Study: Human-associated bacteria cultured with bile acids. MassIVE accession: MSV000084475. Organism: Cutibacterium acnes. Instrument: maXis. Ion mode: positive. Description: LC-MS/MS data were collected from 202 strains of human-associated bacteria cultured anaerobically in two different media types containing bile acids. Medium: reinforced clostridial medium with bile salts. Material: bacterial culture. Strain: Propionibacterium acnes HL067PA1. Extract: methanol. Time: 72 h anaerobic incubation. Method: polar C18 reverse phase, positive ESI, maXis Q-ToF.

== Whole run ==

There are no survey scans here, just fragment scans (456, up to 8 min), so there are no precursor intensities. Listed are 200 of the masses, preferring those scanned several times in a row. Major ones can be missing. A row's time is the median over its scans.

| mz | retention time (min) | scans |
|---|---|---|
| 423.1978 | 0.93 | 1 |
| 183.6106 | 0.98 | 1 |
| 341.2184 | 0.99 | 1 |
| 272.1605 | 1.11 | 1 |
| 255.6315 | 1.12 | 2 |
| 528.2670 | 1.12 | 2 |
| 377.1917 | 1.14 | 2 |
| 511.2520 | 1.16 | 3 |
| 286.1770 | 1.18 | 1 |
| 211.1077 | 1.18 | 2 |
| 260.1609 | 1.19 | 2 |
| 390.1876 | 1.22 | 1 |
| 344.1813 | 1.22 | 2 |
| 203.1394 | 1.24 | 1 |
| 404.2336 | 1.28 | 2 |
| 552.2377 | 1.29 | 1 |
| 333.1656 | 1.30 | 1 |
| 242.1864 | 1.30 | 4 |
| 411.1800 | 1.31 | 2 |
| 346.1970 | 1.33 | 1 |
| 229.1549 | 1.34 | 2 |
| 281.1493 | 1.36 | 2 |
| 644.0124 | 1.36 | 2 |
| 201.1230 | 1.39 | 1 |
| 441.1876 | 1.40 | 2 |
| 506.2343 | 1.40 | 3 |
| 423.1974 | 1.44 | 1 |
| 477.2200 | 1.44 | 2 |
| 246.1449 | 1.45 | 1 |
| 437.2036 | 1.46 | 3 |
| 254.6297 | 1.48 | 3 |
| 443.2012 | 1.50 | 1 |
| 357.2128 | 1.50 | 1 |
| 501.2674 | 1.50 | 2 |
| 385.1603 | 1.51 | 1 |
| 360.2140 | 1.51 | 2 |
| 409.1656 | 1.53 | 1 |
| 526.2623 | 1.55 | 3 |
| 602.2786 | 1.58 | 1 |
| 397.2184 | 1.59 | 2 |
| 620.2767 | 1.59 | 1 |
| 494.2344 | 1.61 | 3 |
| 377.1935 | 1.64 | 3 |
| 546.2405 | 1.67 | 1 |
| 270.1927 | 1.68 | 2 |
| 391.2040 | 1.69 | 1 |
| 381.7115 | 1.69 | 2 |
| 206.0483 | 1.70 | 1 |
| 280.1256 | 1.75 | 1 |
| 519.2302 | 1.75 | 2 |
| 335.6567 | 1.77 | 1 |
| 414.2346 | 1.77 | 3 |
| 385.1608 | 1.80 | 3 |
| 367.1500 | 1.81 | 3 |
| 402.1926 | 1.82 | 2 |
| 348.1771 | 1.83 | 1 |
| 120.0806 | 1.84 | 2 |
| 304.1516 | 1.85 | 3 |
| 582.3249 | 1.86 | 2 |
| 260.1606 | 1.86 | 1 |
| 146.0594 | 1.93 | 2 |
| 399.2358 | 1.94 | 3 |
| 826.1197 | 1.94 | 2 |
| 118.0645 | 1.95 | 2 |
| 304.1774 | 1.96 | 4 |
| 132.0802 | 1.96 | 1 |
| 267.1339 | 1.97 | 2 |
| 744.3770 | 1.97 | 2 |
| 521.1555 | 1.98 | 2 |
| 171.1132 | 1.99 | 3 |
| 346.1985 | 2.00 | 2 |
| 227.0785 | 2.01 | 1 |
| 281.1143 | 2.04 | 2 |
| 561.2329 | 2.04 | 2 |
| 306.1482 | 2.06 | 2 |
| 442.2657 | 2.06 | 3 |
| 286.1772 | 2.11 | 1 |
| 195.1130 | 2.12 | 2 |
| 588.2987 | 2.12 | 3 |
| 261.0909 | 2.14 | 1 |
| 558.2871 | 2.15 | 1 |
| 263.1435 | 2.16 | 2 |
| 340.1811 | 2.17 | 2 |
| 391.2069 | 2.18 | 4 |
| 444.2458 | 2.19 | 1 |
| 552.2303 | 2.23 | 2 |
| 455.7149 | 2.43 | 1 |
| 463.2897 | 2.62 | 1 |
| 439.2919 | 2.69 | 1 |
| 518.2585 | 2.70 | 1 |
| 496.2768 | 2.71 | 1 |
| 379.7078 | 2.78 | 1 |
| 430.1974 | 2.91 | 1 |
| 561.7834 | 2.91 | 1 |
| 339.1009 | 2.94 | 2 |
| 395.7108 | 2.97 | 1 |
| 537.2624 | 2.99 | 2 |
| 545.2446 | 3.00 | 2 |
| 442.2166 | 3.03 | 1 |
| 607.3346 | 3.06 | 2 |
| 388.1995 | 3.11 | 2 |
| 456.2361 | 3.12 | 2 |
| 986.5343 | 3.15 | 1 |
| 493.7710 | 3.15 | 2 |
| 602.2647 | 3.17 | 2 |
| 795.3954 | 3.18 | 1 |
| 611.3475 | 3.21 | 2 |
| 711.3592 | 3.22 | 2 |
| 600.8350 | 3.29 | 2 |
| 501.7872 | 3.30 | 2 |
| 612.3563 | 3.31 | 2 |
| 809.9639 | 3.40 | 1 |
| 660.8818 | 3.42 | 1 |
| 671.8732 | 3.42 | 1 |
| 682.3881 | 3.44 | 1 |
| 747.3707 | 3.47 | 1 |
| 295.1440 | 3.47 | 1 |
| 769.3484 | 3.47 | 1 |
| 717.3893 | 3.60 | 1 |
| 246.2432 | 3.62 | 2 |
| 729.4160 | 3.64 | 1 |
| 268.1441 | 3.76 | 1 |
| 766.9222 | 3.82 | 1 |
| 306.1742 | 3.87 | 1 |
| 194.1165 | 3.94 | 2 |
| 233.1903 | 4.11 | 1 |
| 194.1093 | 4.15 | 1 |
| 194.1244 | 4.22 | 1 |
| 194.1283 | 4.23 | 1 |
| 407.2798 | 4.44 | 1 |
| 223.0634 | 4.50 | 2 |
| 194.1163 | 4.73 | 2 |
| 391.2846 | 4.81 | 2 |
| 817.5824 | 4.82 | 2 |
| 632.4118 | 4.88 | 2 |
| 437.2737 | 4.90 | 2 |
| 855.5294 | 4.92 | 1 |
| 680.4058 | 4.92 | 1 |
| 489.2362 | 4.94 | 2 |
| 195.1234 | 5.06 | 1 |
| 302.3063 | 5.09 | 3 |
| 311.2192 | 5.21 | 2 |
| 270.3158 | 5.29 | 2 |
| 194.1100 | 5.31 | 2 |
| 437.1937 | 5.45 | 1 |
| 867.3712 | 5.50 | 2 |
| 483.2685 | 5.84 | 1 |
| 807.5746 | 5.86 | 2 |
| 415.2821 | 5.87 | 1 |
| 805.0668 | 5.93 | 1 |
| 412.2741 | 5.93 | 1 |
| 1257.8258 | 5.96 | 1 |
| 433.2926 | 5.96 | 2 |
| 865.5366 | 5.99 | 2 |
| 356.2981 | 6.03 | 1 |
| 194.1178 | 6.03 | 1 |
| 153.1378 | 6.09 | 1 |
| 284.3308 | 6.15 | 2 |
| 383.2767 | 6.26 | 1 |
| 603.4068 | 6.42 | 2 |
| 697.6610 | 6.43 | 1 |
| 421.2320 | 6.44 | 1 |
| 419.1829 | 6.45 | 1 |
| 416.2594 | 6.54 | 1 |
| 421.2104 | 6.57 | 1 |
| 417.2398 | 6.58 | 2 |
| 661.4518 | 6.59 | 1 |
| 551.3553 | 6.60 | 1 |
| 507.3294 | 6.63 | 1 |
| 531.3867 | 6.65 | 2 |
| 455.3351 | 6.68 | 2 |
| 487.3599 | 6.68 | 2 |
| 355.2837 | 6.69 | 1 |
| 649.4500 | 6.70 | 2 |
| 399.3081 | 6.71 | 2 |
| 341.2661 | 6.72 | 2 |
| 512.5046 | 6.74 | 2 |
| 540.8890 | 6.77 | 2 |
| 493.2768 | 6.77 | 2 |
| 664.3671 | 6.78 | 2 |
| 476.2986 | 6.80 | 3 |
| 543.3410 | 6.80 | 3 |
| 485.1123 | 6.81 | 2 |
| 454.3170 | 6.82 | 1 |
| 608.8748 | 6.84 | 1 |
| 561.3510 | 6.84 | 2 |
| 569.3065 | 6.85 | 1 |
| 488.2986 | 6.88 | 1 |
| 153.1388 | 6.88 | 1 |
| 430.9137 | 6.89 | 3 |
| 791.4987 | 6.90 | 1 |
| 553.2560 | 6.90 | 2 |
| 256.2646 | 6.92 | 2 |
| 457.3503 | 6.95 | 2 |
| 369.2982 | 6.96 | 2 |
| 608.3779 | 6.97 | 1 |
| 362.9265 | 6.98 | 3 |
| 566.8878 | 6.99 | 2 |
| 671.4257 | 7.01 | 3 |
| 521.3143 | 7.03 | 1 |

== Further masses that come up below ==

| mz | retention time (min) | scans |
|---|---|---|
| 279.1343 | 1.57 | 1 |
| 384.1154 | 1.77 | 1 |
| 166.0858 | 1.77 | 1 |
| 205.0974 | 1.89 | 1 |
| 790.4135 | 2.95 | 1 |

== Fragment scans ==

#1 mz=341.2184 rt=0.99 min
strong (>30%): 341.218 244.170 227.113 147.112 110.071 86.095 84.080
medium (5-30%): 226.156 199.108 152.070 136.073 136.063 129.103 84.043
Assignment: Likely prolylprolyllysine, NCCCCC(NC(=O)C1CCCN1C(=O)C1CCCN1)C(=O)O or a close isomer (C16H28N4O4, [M+H]+). This scan alone may not settle the call.
Assigned peaks: 86.095: C5H12N+; 110.071: C5H8N3+; 129.103: C6H13N2O+; 136.063: C7H8N2O+•; 147.112: C6H15N2O2+ (loss of C10H14N2O2); 152.070: C8H10NO2+ (loss of C8H19N3O2); 199.108: C9H15N2O3+ (loss of C7H14N2O); 226.156: C11H20N3O2+ (loss of C5H9NO2); 227.113: C9H15N4O3+ (loss of C7H14O); 341.218: C16H29N4O4+ (precursor)
Chance of each structure for C16H28N4O4 [M+H]+: prolylprolyllysine, NCCCCC(NC(=O)C1CCCN1C(=O)C1CCCN1)C(=O)O, p=0.32; something else, p=0.68

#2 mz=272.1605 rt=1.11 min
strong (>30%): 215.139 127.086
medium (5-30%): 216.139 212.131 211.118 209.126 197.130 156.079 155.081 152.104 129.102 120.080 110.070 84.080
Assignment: [M+H]+ of C12H21N3O4; a weak lead is Gly-Pro-Val, CC(C)C(NC(=O)C1CCCN1C(=O)CN)C(=O)O or something close to it.
Assigned peaks: 84.080: C5H10N+ (loss of C7H12N2O4); 120.080: C8H10N+ (loss of C4H12N2O4); 127.086: C6H11N2O+ (loss of C6H11NO3); 129.102: C6H13N2O+ (loss of C6H9NO3); 155.081: C7H11N2O2+ (loss of C5H11NO2); 215.139: C10H19N2O3+ (loss of C2H3NO)

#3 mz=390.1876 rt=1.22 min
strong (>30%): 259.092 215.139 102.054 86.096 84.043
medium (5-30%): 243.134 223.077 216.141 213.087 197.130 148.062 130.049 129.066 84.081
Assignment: [M+H]+ of C16H27N3O8; a weak lead is Leu-Glu-Glu, CC(C)CC(N)C(=O)NC(CCC(=O)O)C(=O)NC(CCC(=O)O)C(=O)O or something close to it. Class: Polypeptides.
Assigned peaks: 84.043: C4H6NO+; 84.081: C5H10N+; 86.096: C5H12N+; 102.054: C4H8NO2+; 129.066: C5H9N2O2+; 130.049: C5H8NO3+; 213.087: C9H13N2O4+ (loss of C7H15NO4); 215.139: C10H19N2O3+ (loss of C6H9NO5); 243.134: C11H19N2O4+ (loss of C5H9NO4); 259.092: C10H15N2O6+ (loss of C6H13NO2)
Chance of each structure for C16H27N3O8 [M+H]+: Leu-Glu-Glu, CC(C)CC(N)C(=O)NC(CCC(=O)O)C(=O)NC(CCC(=O)O)C(=O)O, p=0.40; Ile-Glu-Glu, CCC(C)C(N)C(=O)NC(CCC(=O)O)C(=O)NC(CCC(=O)O)C(=O)O, p=0.06; something else, p=0.54

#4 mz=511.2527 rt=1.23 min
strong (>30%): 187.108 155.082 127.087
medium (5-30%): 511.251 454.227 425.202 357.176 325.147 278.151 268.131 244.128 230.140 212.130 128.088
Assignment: [M+H]+ of C22H34N6O8; a weak lead is CC(NC(=O)C1CCCN1C(=O)CNC(=O)C1CC(O)CN1C(=O)C1CCCN1C(=O)CN)C(=O)O or something close to it. Class: Polypeptides.
Assigned peaks: 127.087: C6H11N2O+; 155.082: C7H11N2O2+; 187.108: C8H15N2O3+; 244.128: C10H18N3O4+; 325.147: C9H21N6O7+ (loss of C13H14O); 357.176: C15H25N4O6+ (loss of C7H10N2O2); 425.202: C19H29N4O7+ (loss of C3H6N2O); 454.227: C20H32N5O7+ (loss of C2H3NO); 511.251: C22H35N6O8+ (precursor)

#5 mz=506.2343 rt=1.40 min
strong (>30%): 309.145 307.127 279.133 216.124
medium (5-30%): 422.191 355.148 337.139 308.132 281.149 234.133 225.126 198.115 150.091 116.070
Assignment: Likely formula C21H35N3O11 ([M+H]+, ion C21H36N3O11+).
Assigned peaks: 116.070: C5H10NO2+; 150.091: C9H12NO+; 198.115: C13H14N2+•; 216.124: C10H18NO4+; 234.133: C10H20NO5+; 279.133: C14H19N2O4+; 281.149: C14H21N2O4+; 309.145: C15H21N2O5+ (loss of C6H15NO6); 422.191: C20H28N3O7+
Chance of each structure for C21H35N3O11 [M+H]+: CC(C)C(NCC(=O)C(O)C(O)C(O)CO)C(=O)NC(CCC(=O)O)C(=O)N1CCCC1C(=O)O (in silico), p=0.13; something else, p=0.87

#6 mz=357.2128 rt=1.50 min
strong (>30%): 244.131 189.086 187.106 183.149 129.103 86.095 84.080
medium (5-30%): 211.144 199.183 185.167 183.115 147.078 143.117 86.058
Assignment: [M+H]+ of C16H28N4O5; a weak lead is Ile-Pro-Gln, CCC(C)C(N)C(=O)N1CCCC1C(=O)NC(CCC(N)=O)C(=O)O or something close to it. This scan alone may not settle the call.
Assigned peaks: 84.080: C5H10N+; 86.095: C5H12N+; 129.103: C6H13N2O+; 147.078: C8H9N3+•; 183.149: C10H19N2O+ (loss of C6H10N2O4); 189.086: C7H13N2O4+ (loss of C9H16N2O); 211.144: C11H19N2O2+ (loss of C5H10N2O3)
Chance of each structure for C16H28N4O5 [M+H]+: Ile-Pro-Gln, CCC(C)C(N)C(=O)N1CCCC1C(=O)NC(CCC(N)=O)C(=O)O, p=0.31; Leu-Pro-Gln, CC(C)CC(N)C(=O)N1CCCC1C(=O)NC(CCC(N)=O)C(=O)O, p=0.16; something else, p=0.53

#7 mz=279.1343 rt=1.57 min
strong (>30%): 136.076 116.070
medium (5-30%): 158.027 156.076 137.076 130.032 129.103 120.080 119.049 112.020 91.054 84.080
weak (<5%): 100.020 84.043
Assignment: [M+H]+ of C14H18N2O4: tyrosyl-proline, NC(Cc1ccc(O)cc1)C(=O)N1CCCC1C(=O)O, or an isomer much like it. Class: Carboxylic acids and derivatives.
Assigned peaks: 84.080: C5H10N+ (loss of C9H9NO4); 91.054: C7H7+ (loss of C7H12N2O4); 116.070: C5H10NO2+ (loss of C9H9NO2); 119.049: C8H7O+ (loss of C6H12N2O3); 129.103: C6H13N2O+ (loss of C8H6O3); 136.076: C8H10NO+ (loss of C6H9NO3)

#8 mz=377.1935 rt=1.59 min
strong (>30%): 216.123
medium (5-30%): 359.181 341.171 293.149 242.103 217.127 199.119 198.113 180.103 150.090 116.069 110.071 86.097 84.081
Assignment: Likely formula C16H28N2O8 ([M+H]+, ion C16H29N2O8+). Class: Carboxylic acids and derivatives.
Assigned peaks: 84.081: C5H10N+; 86.097: C5H12N+; 180.103: C10H14NO2+ (loss of C6H15NO6); 198.113: C10H16NO3+ (loss of C6H13NO5); 216.123: C10H18NO4+ (loss of C6H11NO4); 242.103: C11H16NO5+ (loss of C5H13NO3); 293.149: C15H21N2O4+; 341.171: C16H25N2O6+ (loss of 2 H2O); 359.181: C16H27N2O7+ (loss of H2O)
Chance of each structure for C16H28N2O8 [M+H]+: CC(C)C(NCC(=O)C(O)C(O)C(O)CO)C(=O)N1CCCC1C(=O)O (in silico), p=0.14; something else, p=0.86

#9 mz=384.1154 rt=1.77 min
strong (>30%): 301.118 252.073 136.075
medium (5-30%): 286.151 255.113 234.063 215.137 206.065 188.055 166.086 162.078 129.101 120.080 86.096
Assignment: Likely S-N6-succinyladenosine, O=C(O)CC(Nc1ncnc2c1ncn2C1OC(CO)C(O)C1O)C(=O)O (C14H17N5O8, [M+H]+). Class: Purine nucleosides.
Assigned peaks: 86.096: C5H12N+; 136.075: C8H10NO+; 162.078: C7H8N5+; 166.086: C9H12NO2+; 188.055: C7H10NO5+ (loss of C7H8N4O3); 206.065: C7H12NO6+ (loss of C7H6N4O2); 252.073: C9H10N5O4+ (piece *n1cnc2c(NC(CC(=O)O)C(=O)O)ncnc21); 255.113: C13H13N5O+•
Chance of each structure for C14H17N5O8 [M+H]+: S-N6-succinyladenosine, O=C(O)CC(Nc1ncnc2c1ncn2C1OC(CO)C(O)C1O)C(=O)O, p=0.77; something else, p=0.23

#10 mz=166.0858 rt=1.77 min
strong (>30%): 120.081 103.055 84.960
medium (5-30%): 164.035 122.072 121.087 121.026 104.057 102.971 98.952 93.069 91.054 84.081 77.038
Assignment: Likely Phenylalanine, NC(Cc1ccccc1)C(=O)O (C9H11NO2, [M+H]+). Class: Carboxylic acids and derivatives.
Assigned peaks: 77.038: C6H5+ phenyl; 84.081: C5H10N+ (loss of C4H2O2); 91.054: C7H7+ benzyl/tropylium; 93.069: C7H9+ (piece *Cc1ccccc1); 103.055: C8H7+ (loss of CH5NO2); 120.081: C8H10N+ phenylalanine immonium
Chance of each structure for C9H11NO2 [M+H]+: Phenylalanine, NC(Cc1ccccc1)C(=O)O, p=0.87; something else, p=0.13

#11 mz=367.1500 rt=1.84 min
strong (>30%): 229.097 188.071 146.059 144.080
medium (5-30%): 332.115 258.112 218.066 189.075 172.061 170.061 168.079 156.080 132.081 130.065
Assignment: Formula C17H22N2O7, ion [M+H]+. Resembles 1-beta-D-Glucopyranosyl-L-tryptophan (NC(Cc1cn(C2OC(CO)C(O)C(O)C2O)c2ccccc12)C(=O)O) but not peak for peak; possibly an isomer.
Assigned peaks: 130.065: C9H8N+; 132.081: C9H10N+; 144.080: C10H10N+; 146.059: C9H8NO+; 156.080: C11H10N+; 170.061: C11H8NO+ (loss of C6H15NO6); 172.061: C7H10NO4+ (loss of C10H13NO3); 188.071: C11H10NO2+ (loss of C6H13NO5); 218.066: C8H12NO6+ (loss of C9H11NO); 229.097: C13H13N2O2+ (loss of C4H10O5); 258.112: C15H16NO3+ (loss of C2H7NO4); 332.115: C17H18NO6+ (loss of H2O + NH3)

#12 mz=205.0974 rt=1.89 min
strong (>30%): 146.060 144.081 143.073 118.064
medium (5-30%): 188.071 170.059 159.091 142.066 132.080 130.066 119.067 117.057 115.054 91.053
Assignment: [M+H]+ of Tryptophan (C11H12N2O2); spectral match. NC(Cc1c[nH]c2ccccc12)C(=O)O. Belongs to Organoheterocyclic compounds > Indoles and derivatives.
Assigned peaks: 115.054: C9H7+ (loss of C2H6N2O2); 118.064: C8H8N+ (piece *c1c[nH]c2ccccc12); 130.066: C9H8N+ indolylmethyl (quinolinium); 142.066: C10H8N+ (loss of CH5NO2); 143.073: C10H9N+•; 144.081: C10H10N+ (loss of CH3NO2); 146.060: C9H8NO+ (loss of C2H5NO); 159.091: C10H11N2+ tryptophan immonium; 170.059: C11H8NO+ (loss of H2O + NH3); 188.071: C11H10NO2+ (loss of NH3)

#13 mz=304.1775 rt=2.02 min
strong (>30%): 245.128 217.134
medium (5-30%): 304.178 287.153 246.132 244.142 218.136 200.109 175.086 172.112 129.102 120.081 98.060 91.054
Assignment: Likely N=C(N)NCCCC1NC(=O)C(Cc2ccccc2)NC1=O or a close isomer (C15H21N5O2, [M+H]+). Class: Carboxylic acids and derivatives.
Assigned peaks: 91.054: C7H7+; 98.060: C5H8NO+; 120.081: C8H10N+ (loss of C7H12N4O2); 129.102: C6H13N2O+ (loss of C9H9N3O); 172.112: C12H14N+ (loss of C3H8N4O2); 175.086: C10H11N2O+ (loss of C5H11N3O); 217.134: C13H17N2O+ (loss of C2H5N3O); 245.128: C14H17N2O2+ (loss of CH5N3); 304.178: C15H22N5O2+ (precursor)

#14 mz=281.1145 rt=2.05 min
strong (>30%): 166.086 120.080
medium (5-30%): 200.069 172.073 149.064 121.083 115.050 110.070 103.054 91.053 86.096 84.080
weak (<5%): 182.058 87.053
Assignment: [M+H]+ of C13H16N2O5: Asp-Phe, NC(CC(=O)O)C(=O)NC(Cc1ccccc1)C(=O)O, or an isomer much like it. Class: Carboxylic acids and derivatives.
Assigned peaks: 86.096: C5H12N+ (loss of C8H5NO5); 103.054: C8H7+ (loss of C5H10N2O5); 115.050: C4H7N2O2+ (loss of C9H10O3); 120.080: C8H10N+ (loss of C5H7NO5); 166.086: C9H12NO2+ (loss of C4H5NO3); 200.069: C12H10NO2+

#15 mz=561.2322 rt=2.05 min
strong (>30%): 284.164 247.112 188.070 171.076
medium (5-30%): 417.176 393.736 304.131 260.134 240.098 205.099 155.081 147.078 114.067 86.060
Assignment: [M+NH4]+ of C23H34N3O10P; a weak lead is phosphoramidon, CC(C)CC(NP(=O)(O)OC1OC(C)C(O)C(O)C1O)C(=O)NC(Cc1c[nH]c2ccccc12)C(=O)O or something close to it. This scan alone may not settle the call.
Assigned peaks: 86.060: C4H8NO+; 114.067: C4H8N3O+; 147.078: C8H9N3+•; 155.081: C7H11N2O2+; 171.076: C7H11N2O3+; 205.099: C9H18O3P+; 240.098: C10H14N3O4+; 284.164: C18H22NO2+; 304.131: C13H23NO5P+

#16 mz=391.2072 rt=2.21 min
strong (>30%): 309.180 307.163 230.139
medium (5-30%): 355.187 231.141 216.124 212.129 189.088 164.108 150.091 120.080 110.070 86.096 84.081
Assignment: Likely formula C17H30N2O8 ([M+H]+, ion C17H31N2O8+). Class: Carboxylic acids and derivatives. This scan alone may not settle the call.
Assigned peaks: 84.081: C5H10N+; 86.096: C5H12N+; 120.080: C8H10N+; 150.091: C9H12NO+; 164.108: C10H14NO+; 189.088: C7H13N2O4+; 212.129: C11H18NO3+ (loss of C6H13NO5); 230.139: C11H20NO4+ (loss of C6H11NO4); 307.163: C16H23N2O4+; 309.180: C16H25N2O4+; 355.187: C17H27N2O6+ (loss of 2 H2O)
Chance of each structure for C17H30N2O8 [M+H]+: CC(C)CC(NCC(=O)C(O)C(O)C(O)CO)C(=O)N1CCCC1C(=O)O (in silico), p=0.14; something else, p=0.86

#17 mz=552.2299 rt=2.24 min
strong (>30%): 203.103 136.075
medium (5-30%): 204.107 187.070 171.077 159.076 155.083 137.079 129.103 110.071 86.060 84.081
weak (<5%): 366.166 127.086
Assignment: [M+H]+ of C24H33N5O10; a weak lead is CC(NC(=O)C(N)CC(=O)O)C(=O)NC(Cc1ccc(O)cc1)C(=O)N1CCCC1C(=O)NC(CO)C(=O)O or something close to it. Class: Polypeptides.
Assigned peaks: 84.081: C5H10N+; 86.060: C4H8NO+; 110.071: C5H8N3+; 129.103: C6H13N2O+; 136.075: C8H10NO+; 159.076: C6H11N2O3+; 171.077: C7H11N2O3+; 203.103: C8H15N2O4+; 366.166: C17H24N3O6+ (loss of C7H10N2O4)

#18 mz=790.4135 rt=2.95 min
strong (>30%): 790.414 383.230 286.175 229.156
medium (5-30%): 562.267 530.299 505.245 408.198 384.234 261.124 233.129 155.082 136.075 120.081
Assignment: Likely CCC(C)C(NC(=O)C1CCCN1C(=O)CNC(=O)C1CCCN1C(=O)C(Cc1ccccc1)NC(=O)C1CCCN1C(=O)C(N)Cc1ccc(O)cc1)C(=O)O or a close isomer (C41H55N7O9, [M+H]+).
Assigned peaks: 120.081: C8H10N+; 136.075: C8H10NO+; 155.082: C7H11N2O2+; 229.156: C11H21N2O3+; 233.129: C13H17N2O2+; 261.124: C14H17N2O3+; 286.175: C13H24N3O4+; 562.267: C30H36N5O6+; 790.414: C41H56N7O9+ (precursor)

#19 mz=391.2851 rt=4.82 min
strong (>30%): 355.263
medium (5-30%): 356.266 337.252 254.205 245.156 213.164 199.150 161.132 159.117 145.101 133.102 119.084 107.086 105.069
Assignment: [M+H-H2O]+ of cholic acid (C24H40O5); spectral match. CC(CCC(=O)O)C1CCC2C3C(O)CC4CC(O)CCC4(C)C3CC(O)C12C The isomer CC(CCC(=O)O)C1CCC2(O)C3C(O)CC4CC(O)CCC4(C)C3CCC12C fits about as well.
Assigned peaks: 107.086: C8H11+; 145.101: C11H13+; 159.117: C12H15+; 161.132: C12H17+; 213.164: C16H21+ (loss of C8H18O4); 337.252: C24H33O+ (loss of 3 H2O); 355.263: C24H35O2+ (loss of 2 H2O)

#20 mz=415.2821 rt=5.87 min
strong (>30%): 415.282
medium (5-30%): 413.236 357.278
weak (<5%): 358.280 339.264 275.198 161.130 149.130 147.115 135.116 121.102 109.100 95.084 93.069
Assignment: Likely Deoxycholic acid, CC(CCC(=O)O)C1CCC2C3CCC4CC(O)CCC4(C)C3CC(O)C12C or a close isomer (C24H40O4, [M+Na]+). Class: Steroids and steroid derivatives.
Assigned peaks: 93.069: C7H9+; 121.102: C9H13+; 135.116: C10H15+; 275.198: C16H28NaO2+ (loss of C8H12O2); 339.264: C22H36NaO+ (loss of C2H4O3); 415.282: C24H40NaO4+ (precursor)
Chance of each structure for C24H40O4 [M+Na]+: Deoxycholic acid, CC(CCC(=O)O)C1CCC2C3CCC4CC(O)CCC4(C)C3CC(O)C12C, p=0.33; CC(CCC(=O)O)C1CCC2C3CCC4CC(O)CCC4(C)C3C(O)CC12C, p=0.08; CC(CCC(=O)O)C1CC(O)C2C3CCC4CC(O)CCC4(C)C3CCC12C, p=0.04; Avideoxycholic acid, CC(CCC(=O)O)C1C(O)CC2C3CCC4CC(O)CCC4(C)C3CCC21C, p=0.04; 1beta,3alpha-Dihydroxy-5beta-cholan-24-oic Acid, CC(CCC(=O)O)C1CCC2C3CCC4CC(O)CC(O)C4(C)C3CCC12C, p=0.03; something else, p=0.48

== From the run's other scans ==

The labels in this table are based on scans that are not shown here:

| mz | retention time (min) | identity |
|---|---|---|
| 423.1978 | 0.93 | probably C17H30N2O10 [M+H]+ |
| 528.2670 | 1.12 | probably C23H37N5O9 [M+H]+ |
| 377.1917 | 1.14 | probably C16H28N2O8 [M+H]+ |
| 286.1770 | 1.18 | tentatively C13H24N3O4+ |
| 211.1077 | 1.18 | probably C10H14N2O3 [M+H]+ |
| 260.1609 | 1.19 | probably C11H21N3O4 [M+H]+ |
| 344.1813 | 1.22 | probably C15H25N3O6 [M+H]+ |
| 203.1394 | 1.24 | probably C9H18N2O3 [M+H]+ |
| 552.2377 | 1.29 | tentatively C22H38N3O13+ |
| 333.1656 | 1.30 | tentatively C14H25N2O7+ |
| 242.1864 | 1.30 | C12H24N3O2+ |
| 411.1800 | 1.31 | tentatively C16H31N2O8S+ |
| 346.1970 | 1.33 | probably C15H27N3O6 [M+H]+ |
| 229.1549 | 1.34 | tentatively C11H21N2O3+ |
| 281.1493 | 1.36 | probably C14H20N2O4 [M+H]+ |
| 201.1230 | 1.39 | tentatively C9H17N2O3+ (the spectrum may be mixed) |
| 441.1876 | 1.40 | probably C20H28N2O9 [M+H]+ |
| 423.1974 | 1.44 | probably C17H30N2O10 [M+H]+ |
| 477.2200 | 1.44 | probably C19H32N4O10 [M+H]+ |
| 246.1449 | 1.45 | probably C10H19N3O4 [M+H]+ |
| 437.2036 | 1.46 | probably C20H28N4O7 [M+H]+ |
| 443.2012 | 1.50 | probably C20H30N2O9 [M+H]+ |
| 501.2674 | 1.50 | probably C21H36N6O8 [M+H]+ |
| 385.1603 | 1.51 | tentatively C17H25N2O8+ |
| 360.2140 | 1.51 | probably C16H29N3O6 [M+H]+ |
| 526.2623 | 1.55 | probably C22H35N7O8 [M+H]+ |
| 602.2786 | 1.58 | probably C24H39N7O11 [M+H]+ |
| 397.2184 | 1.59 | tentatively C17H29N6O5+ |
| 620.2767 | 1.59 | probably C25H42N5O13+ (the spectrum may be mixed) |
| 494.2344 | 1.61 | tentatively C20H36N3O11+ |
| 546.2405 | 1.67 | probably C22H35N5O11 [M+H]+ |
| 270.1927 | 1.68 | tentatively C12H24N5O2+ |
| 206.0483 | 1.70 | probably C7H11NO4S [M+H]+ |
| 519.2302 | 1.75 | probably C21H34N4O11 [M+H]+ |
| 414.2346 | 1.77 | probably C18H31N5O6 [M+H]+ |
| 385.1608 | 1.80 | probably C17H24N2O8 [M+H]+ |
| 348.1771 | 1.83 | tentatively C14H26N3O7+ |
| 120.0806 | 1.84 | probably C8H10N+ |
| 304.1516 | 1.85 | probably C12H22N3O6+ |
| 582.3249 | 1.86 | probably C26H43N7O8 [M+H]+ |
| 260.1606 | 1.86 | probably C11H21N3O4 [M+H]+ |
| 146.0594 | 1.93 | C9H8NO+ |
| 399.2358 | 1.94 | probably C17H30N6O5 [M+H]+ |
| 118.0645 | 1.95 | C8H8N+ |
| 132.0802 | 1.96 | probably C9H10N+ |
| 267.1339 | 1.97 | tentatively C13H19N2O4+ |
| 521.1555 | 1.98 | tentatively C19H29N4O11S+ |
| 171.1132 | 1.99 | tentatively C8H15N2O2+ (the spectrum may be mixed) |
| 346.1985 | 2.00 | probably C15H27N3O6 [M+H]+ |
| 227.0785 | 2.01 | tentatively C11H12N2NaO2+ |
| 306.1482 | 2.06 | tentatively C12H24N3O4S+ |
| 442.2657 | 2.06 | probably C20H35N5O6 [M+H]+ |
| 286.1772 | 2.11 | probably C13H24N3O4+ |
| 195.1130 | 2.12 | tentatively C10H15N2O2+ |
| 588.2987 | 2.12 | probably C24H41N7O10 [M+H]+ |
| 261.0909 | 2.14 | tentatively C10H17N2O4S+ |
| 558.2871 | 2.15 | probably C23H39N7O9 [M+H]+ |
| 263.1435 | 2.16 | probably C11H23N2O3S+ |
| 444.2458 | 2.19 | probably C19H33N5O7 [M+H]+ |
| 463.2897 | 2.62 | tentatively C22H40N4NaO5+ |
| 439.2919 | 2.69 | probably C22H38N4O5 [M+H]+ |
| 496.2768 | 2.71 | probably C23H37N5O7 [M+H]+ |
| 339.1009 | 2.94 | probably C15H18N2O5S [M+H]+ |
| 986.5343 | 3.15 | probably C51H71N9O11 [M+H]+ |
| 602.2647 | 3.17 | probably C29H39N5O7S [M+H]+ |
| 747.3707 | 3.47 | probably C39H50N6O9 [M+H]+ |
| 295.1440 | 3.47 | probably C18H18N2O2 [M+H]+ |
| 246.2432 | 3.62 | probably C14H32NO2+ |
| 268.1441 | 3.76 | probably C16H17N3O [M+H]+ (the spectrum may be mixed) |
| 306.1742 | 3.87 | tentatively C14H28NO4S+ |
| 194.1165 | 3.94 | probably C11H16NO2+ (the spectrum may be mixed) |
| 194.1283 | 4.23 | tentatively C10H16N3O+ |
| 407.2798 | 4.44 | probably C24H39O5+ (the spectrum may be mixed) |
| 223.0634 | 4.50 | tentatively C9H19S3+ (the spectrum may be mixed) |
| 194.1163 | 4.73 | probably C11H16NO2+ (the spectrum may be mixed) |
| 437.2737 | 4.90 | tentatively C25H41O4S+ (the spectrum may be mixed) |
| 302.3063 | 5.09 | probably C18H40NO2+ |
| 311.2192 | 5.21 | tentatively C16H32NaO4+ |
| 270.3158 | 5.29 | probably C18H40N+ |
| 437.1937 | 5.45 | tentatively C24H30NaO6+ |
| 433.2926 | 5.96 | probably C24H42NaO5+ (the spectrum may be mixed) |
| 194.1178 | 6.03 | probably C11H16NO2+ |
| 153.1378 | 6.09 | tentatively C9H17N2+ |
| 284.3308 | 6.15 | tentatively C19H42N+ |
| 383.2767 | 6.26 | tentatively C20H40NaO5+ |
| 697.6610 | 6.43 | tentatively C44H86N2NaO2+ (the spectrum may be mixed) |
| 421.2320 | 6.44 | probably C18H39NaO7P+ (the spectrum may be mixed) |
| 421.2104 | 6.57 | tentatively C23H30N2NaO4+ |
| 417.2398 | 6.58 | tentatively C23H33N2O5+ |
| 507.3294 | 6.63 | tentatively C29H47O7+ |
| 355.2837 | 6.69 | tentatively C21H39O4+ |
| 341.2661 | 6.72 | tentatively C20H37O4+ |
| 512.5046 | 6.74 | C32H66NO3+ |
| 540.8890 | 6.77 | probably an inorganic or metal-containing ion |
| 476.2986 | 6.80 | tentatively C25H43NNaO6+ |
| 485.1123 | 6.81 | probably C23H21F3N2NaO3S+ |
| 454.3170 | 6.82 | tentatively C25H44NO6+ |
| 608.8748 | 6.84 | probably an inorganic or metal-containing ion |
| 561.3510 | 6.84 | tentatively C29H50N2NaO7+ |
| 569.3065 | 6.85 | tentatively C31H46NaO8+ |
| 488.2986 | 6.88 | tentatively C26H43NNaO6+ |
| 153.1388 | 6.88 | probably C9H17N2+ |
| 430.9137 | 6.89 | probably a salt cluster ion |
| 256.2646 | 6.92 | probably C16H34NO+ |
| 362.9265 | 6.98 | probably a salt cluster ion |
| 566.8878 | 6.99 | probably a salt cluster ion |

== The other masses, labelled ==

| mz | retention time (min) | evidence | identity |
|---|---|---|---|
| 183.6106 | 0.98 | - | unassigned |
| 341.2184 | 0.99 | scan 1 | likely prolylprolyllysine or an isomer, C16H28N4O4 [M+H]+ |
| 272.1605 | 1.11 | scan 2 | tentatively Gly-Pro-Val or an isomer, C12H21N3O4 [M+H]+ |
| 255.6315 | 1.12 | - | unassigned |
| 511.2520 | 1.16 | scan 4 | tentatively CC(NC(=O)C1CCCN1C(=O)CNC(=O)C1CC(O)CN1C(=O)C1CCCN1C(=O)CN)C(=O)O or an isomer, C22H34N6O8 [M+H]+ |
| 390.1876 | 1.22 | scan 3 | tentatively Leu-Glu-Glu or an isomer, C16H27N3O8 [M+H]+ |
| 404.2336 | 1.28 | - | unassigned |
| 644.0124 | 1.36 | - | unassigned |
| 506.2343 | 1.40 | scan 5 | probably C21H35N3O11 [M+H]+ |
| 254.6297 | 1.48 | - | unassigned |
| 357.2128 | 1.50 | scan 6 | tentatively Ile-Pro-Gln or an isomer, C16H28N4O5 [M+H]+ |
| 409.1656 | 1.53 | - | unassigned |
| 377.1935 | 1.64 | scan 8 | probably C16H28N2O8 [M+H]+ |
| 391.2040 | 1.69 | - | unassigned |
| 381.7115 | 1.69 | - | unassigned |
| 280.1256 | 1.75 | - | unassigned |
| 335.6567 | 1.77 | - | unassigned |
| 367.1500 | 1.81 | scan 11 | tentatively 1-beta-D-Glucopyranosyl-L-tryptophan or an isomer, C17H22N2O7 [M+H]+ |
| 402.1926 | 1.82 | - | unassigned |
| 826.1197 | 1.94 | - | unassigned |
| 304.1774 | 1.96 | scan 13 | likely N=C(N)NCCCC1NC(=O)C(Cc2ccccc2)NC1=O or an isomer, C15H21N5O2 [M+H]+ |
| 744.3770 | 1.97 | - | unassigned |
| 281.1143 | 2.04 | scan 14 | Asp-Phe or an isomer, C13H16N2O5 [M+H]+ |
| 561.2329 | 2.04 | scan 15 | tentatively phosphoramidon or an isomer, C23H34N3O10P [M+NH4]+ |
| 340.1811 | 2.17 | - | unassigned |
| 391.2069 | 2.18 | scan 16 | probably C17H30N2O8 [M+H]+ |
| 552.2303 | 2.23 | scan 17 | tentatively CC(NC(=O)C(N)CC(=O)O)C(=O)NC(Cc1ccc(O)cc1)C(=O)N1CCCC1C(=O)NC(CO)C(=O)O or an isomer, C24H33N5O10 [M+H]+ |
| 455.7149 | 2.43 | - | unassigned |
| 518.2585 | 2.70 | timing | probably [M+Na]+ of the molecule that gives 496.2768 (C23H37N5O7) |
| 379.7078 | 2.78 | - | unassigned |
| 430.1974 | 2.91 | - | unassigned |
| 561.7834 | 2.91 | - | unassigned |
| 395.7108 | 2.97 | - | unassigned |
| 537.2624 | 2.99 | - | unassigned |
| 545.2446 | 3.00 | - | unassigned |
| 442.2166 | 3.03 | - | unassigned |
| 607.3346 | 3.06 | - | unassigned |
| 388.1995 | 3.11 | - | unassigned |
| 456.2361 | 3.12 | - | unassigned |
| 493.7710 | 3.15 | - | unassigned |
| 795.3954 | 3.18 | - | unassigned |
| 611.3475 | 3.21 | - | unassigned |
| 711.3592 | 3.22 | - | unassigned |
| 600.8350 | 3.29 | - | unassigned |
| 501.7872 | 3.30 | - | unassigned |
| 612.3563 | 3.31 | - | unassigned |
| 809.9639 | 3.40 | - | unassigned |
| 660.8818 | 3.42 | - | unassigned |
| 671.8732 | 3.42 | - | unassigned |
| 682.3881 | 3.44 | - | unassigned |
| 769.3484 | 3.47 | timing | probably [M+Na]+ of the molecule that gives 747.3707 (C39H50N6O9) |
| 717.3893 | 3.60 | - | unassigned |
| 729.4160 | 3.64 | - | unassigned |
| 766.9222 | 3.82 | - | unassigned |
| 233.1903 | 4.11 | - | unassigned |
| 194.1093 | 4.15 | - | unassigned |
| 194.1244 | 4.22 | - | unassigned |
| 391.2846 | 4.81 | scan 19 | putatively cholic acid or an isomer, C24H40O5 [M+H-H2O]+ |
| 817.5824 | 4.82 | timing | probably [2M+H]+ of the molecule that gives 391.2846 (putatively cholic acid or an isomer) |
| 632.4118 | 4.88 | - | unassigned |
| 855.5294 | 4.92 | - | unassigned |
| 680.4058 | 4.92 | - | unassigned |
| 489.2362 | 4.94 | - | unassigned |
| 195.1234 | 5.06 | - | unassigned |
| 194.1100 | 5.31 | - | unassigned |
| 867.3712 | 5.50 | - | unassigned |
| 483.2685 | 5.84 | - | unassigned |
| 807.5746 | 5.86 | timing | probably [2M+Na]+ of the molecule that gives 415.2821 (likely Deoxycholic acid or an isomer) |
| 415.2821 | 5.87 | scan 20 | likely Deoxycholic acid or an isomer, C24H40O4 [M+Na]+ |
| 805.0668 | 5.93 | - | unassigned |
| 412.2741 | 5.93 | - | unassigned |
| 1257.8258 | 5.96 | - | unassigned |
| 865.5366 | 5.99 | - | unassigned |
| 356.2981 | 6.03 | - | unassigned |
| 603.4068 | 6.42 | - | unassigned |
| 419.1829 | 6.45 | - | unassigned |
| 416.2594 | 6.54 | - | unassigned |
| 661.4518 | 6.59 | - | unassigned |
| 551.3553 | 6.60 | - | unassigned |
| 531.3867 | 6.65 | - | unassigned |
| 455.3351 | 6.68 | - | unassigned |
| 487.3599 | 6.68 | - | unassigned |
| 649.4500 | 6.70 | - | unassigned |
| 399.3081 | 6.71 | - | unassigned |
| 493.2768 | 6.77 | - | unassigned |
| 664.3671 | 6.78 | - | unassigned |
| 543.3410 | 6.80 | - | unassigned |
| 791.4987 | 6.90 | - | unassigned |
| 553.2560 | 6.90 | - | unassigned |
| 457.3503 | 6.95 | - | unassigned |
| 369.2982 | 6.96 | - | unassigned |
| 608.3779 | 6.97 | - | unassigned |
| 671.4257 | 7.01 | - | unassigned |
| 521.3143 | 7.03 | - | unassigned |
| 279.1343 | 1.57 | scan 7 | tyrosyl-proline or an isomer, C14H18N2O4 [M+H]+ |
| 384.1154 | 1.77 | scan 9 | likely S-N6-succinyladenosine, C14H17N5O8 [M+H]+ |
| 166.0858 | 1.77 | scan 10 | likely Phenylalanine, C9H11NO2 [M+H]+ |
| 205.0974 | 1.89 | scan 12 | putatively Tryptophan, C11H12N2O2 [M+H]+ |
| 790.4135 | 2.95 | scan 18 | likely CCC(C)C(NC(=O)C1CCCN1C(=O)CNC(=O)C1CCCN1C(=O)C(Cc1ccccc1)NC(=O)C1CCCN1C(=O)C(N)Cc1ccc(O)cc1)C(=O)O or an isomer, C41H55N7O9 [M+H]+ |

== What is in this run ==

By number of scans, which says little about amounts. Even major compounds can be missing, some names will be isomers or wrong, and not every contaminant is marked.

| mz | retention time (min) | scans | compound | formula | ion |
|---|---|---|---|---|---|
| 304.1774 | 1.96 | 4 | likely N=C(N)NCCCC1NC(=O)C(Cc2ccccc2)NC1=O or an isomer | C15H21N5O2 | [M+H]+ |
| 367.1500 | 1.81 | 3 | tentatively 1-beta-D-Glucopyranosyl-L-tryptophan or an isomer | C17H22N2O7 | [M+H]+ |
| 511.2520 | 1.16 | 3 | tentatively CC(NC(=O)C1CCCN1C(=O)CNC(=O)C1CC(O)CN1C(=O)C1CCCN1C(=O)CN)C(=O)O or an isomer | C22H34N6O8 | [M+H]+ |
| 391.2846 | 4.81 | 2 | putatively cholic acid or an isomer | C24H40O5 | [M+H-H2O]+ |
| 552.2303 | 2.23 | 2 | tentatively CC(NC(=O)C(N)CC(=O)O)C(=O)NC(Cc1ccc(O)cc1)C(=O)N1CCCC1C(=O)NC(CO)C(=O)O or an isomer | C24H33N5O10 | [M+H]+ |
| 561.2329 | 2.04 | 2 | tentatively phosphoramidon or an isomer | C23H34N3O10P | [M+NH4]+ |
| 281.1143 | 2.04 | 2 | Asp-Phe or an isomer | C13H16N2O5 | [M+H]+ |
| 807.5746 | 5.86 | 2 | likely Deoxycholic acid or an isomer | C24H40O4 | probably [2M+Na]+ |
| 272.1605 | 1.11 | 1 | tentatively Gly-Pro-Val or an isomer | C12H21N3O4 | [M+H]+ |
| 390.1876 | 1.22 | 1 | tentatively Leu-Glu-Glu or an isomer | C16H27N3O8 | [M+H]+ |
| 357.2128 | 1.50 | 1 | tentatively Ile-Pro-Gln or an isomer | C16H28N4O5 | [M+H]+ |
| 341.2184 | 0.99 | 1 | likely prolylprolyllysine or an isomer | C16H28N4O4 | [M+H]+ |
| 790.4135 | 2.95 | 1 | likely CCC(C)C(NC(=O)C1CCCN1C(=O)CNC(=O)C1CCCN1C(=O)C(Cc1ccccc1)NC(=O)C1CCCN1C(=O)C(N)Cc1ccc(O)cc1)C(=O)O or an isomer | C41H55N7O9 | [M+H]+ |
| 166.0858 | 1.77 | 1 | likely Phenylalanine | C9H11NO2 | [M+H]+ |
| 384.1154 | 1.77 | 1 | likely S-N6-succinyladenosine | C14H17N5O8 | [M+H]+ |
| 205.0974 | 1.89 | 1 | putatively Tryptophan | C11H12N2O2 | [M+H]+ |
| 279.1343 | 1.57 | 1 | tyrosyl-proline or an isomer | C14H18N2O4 | [M+H]+ |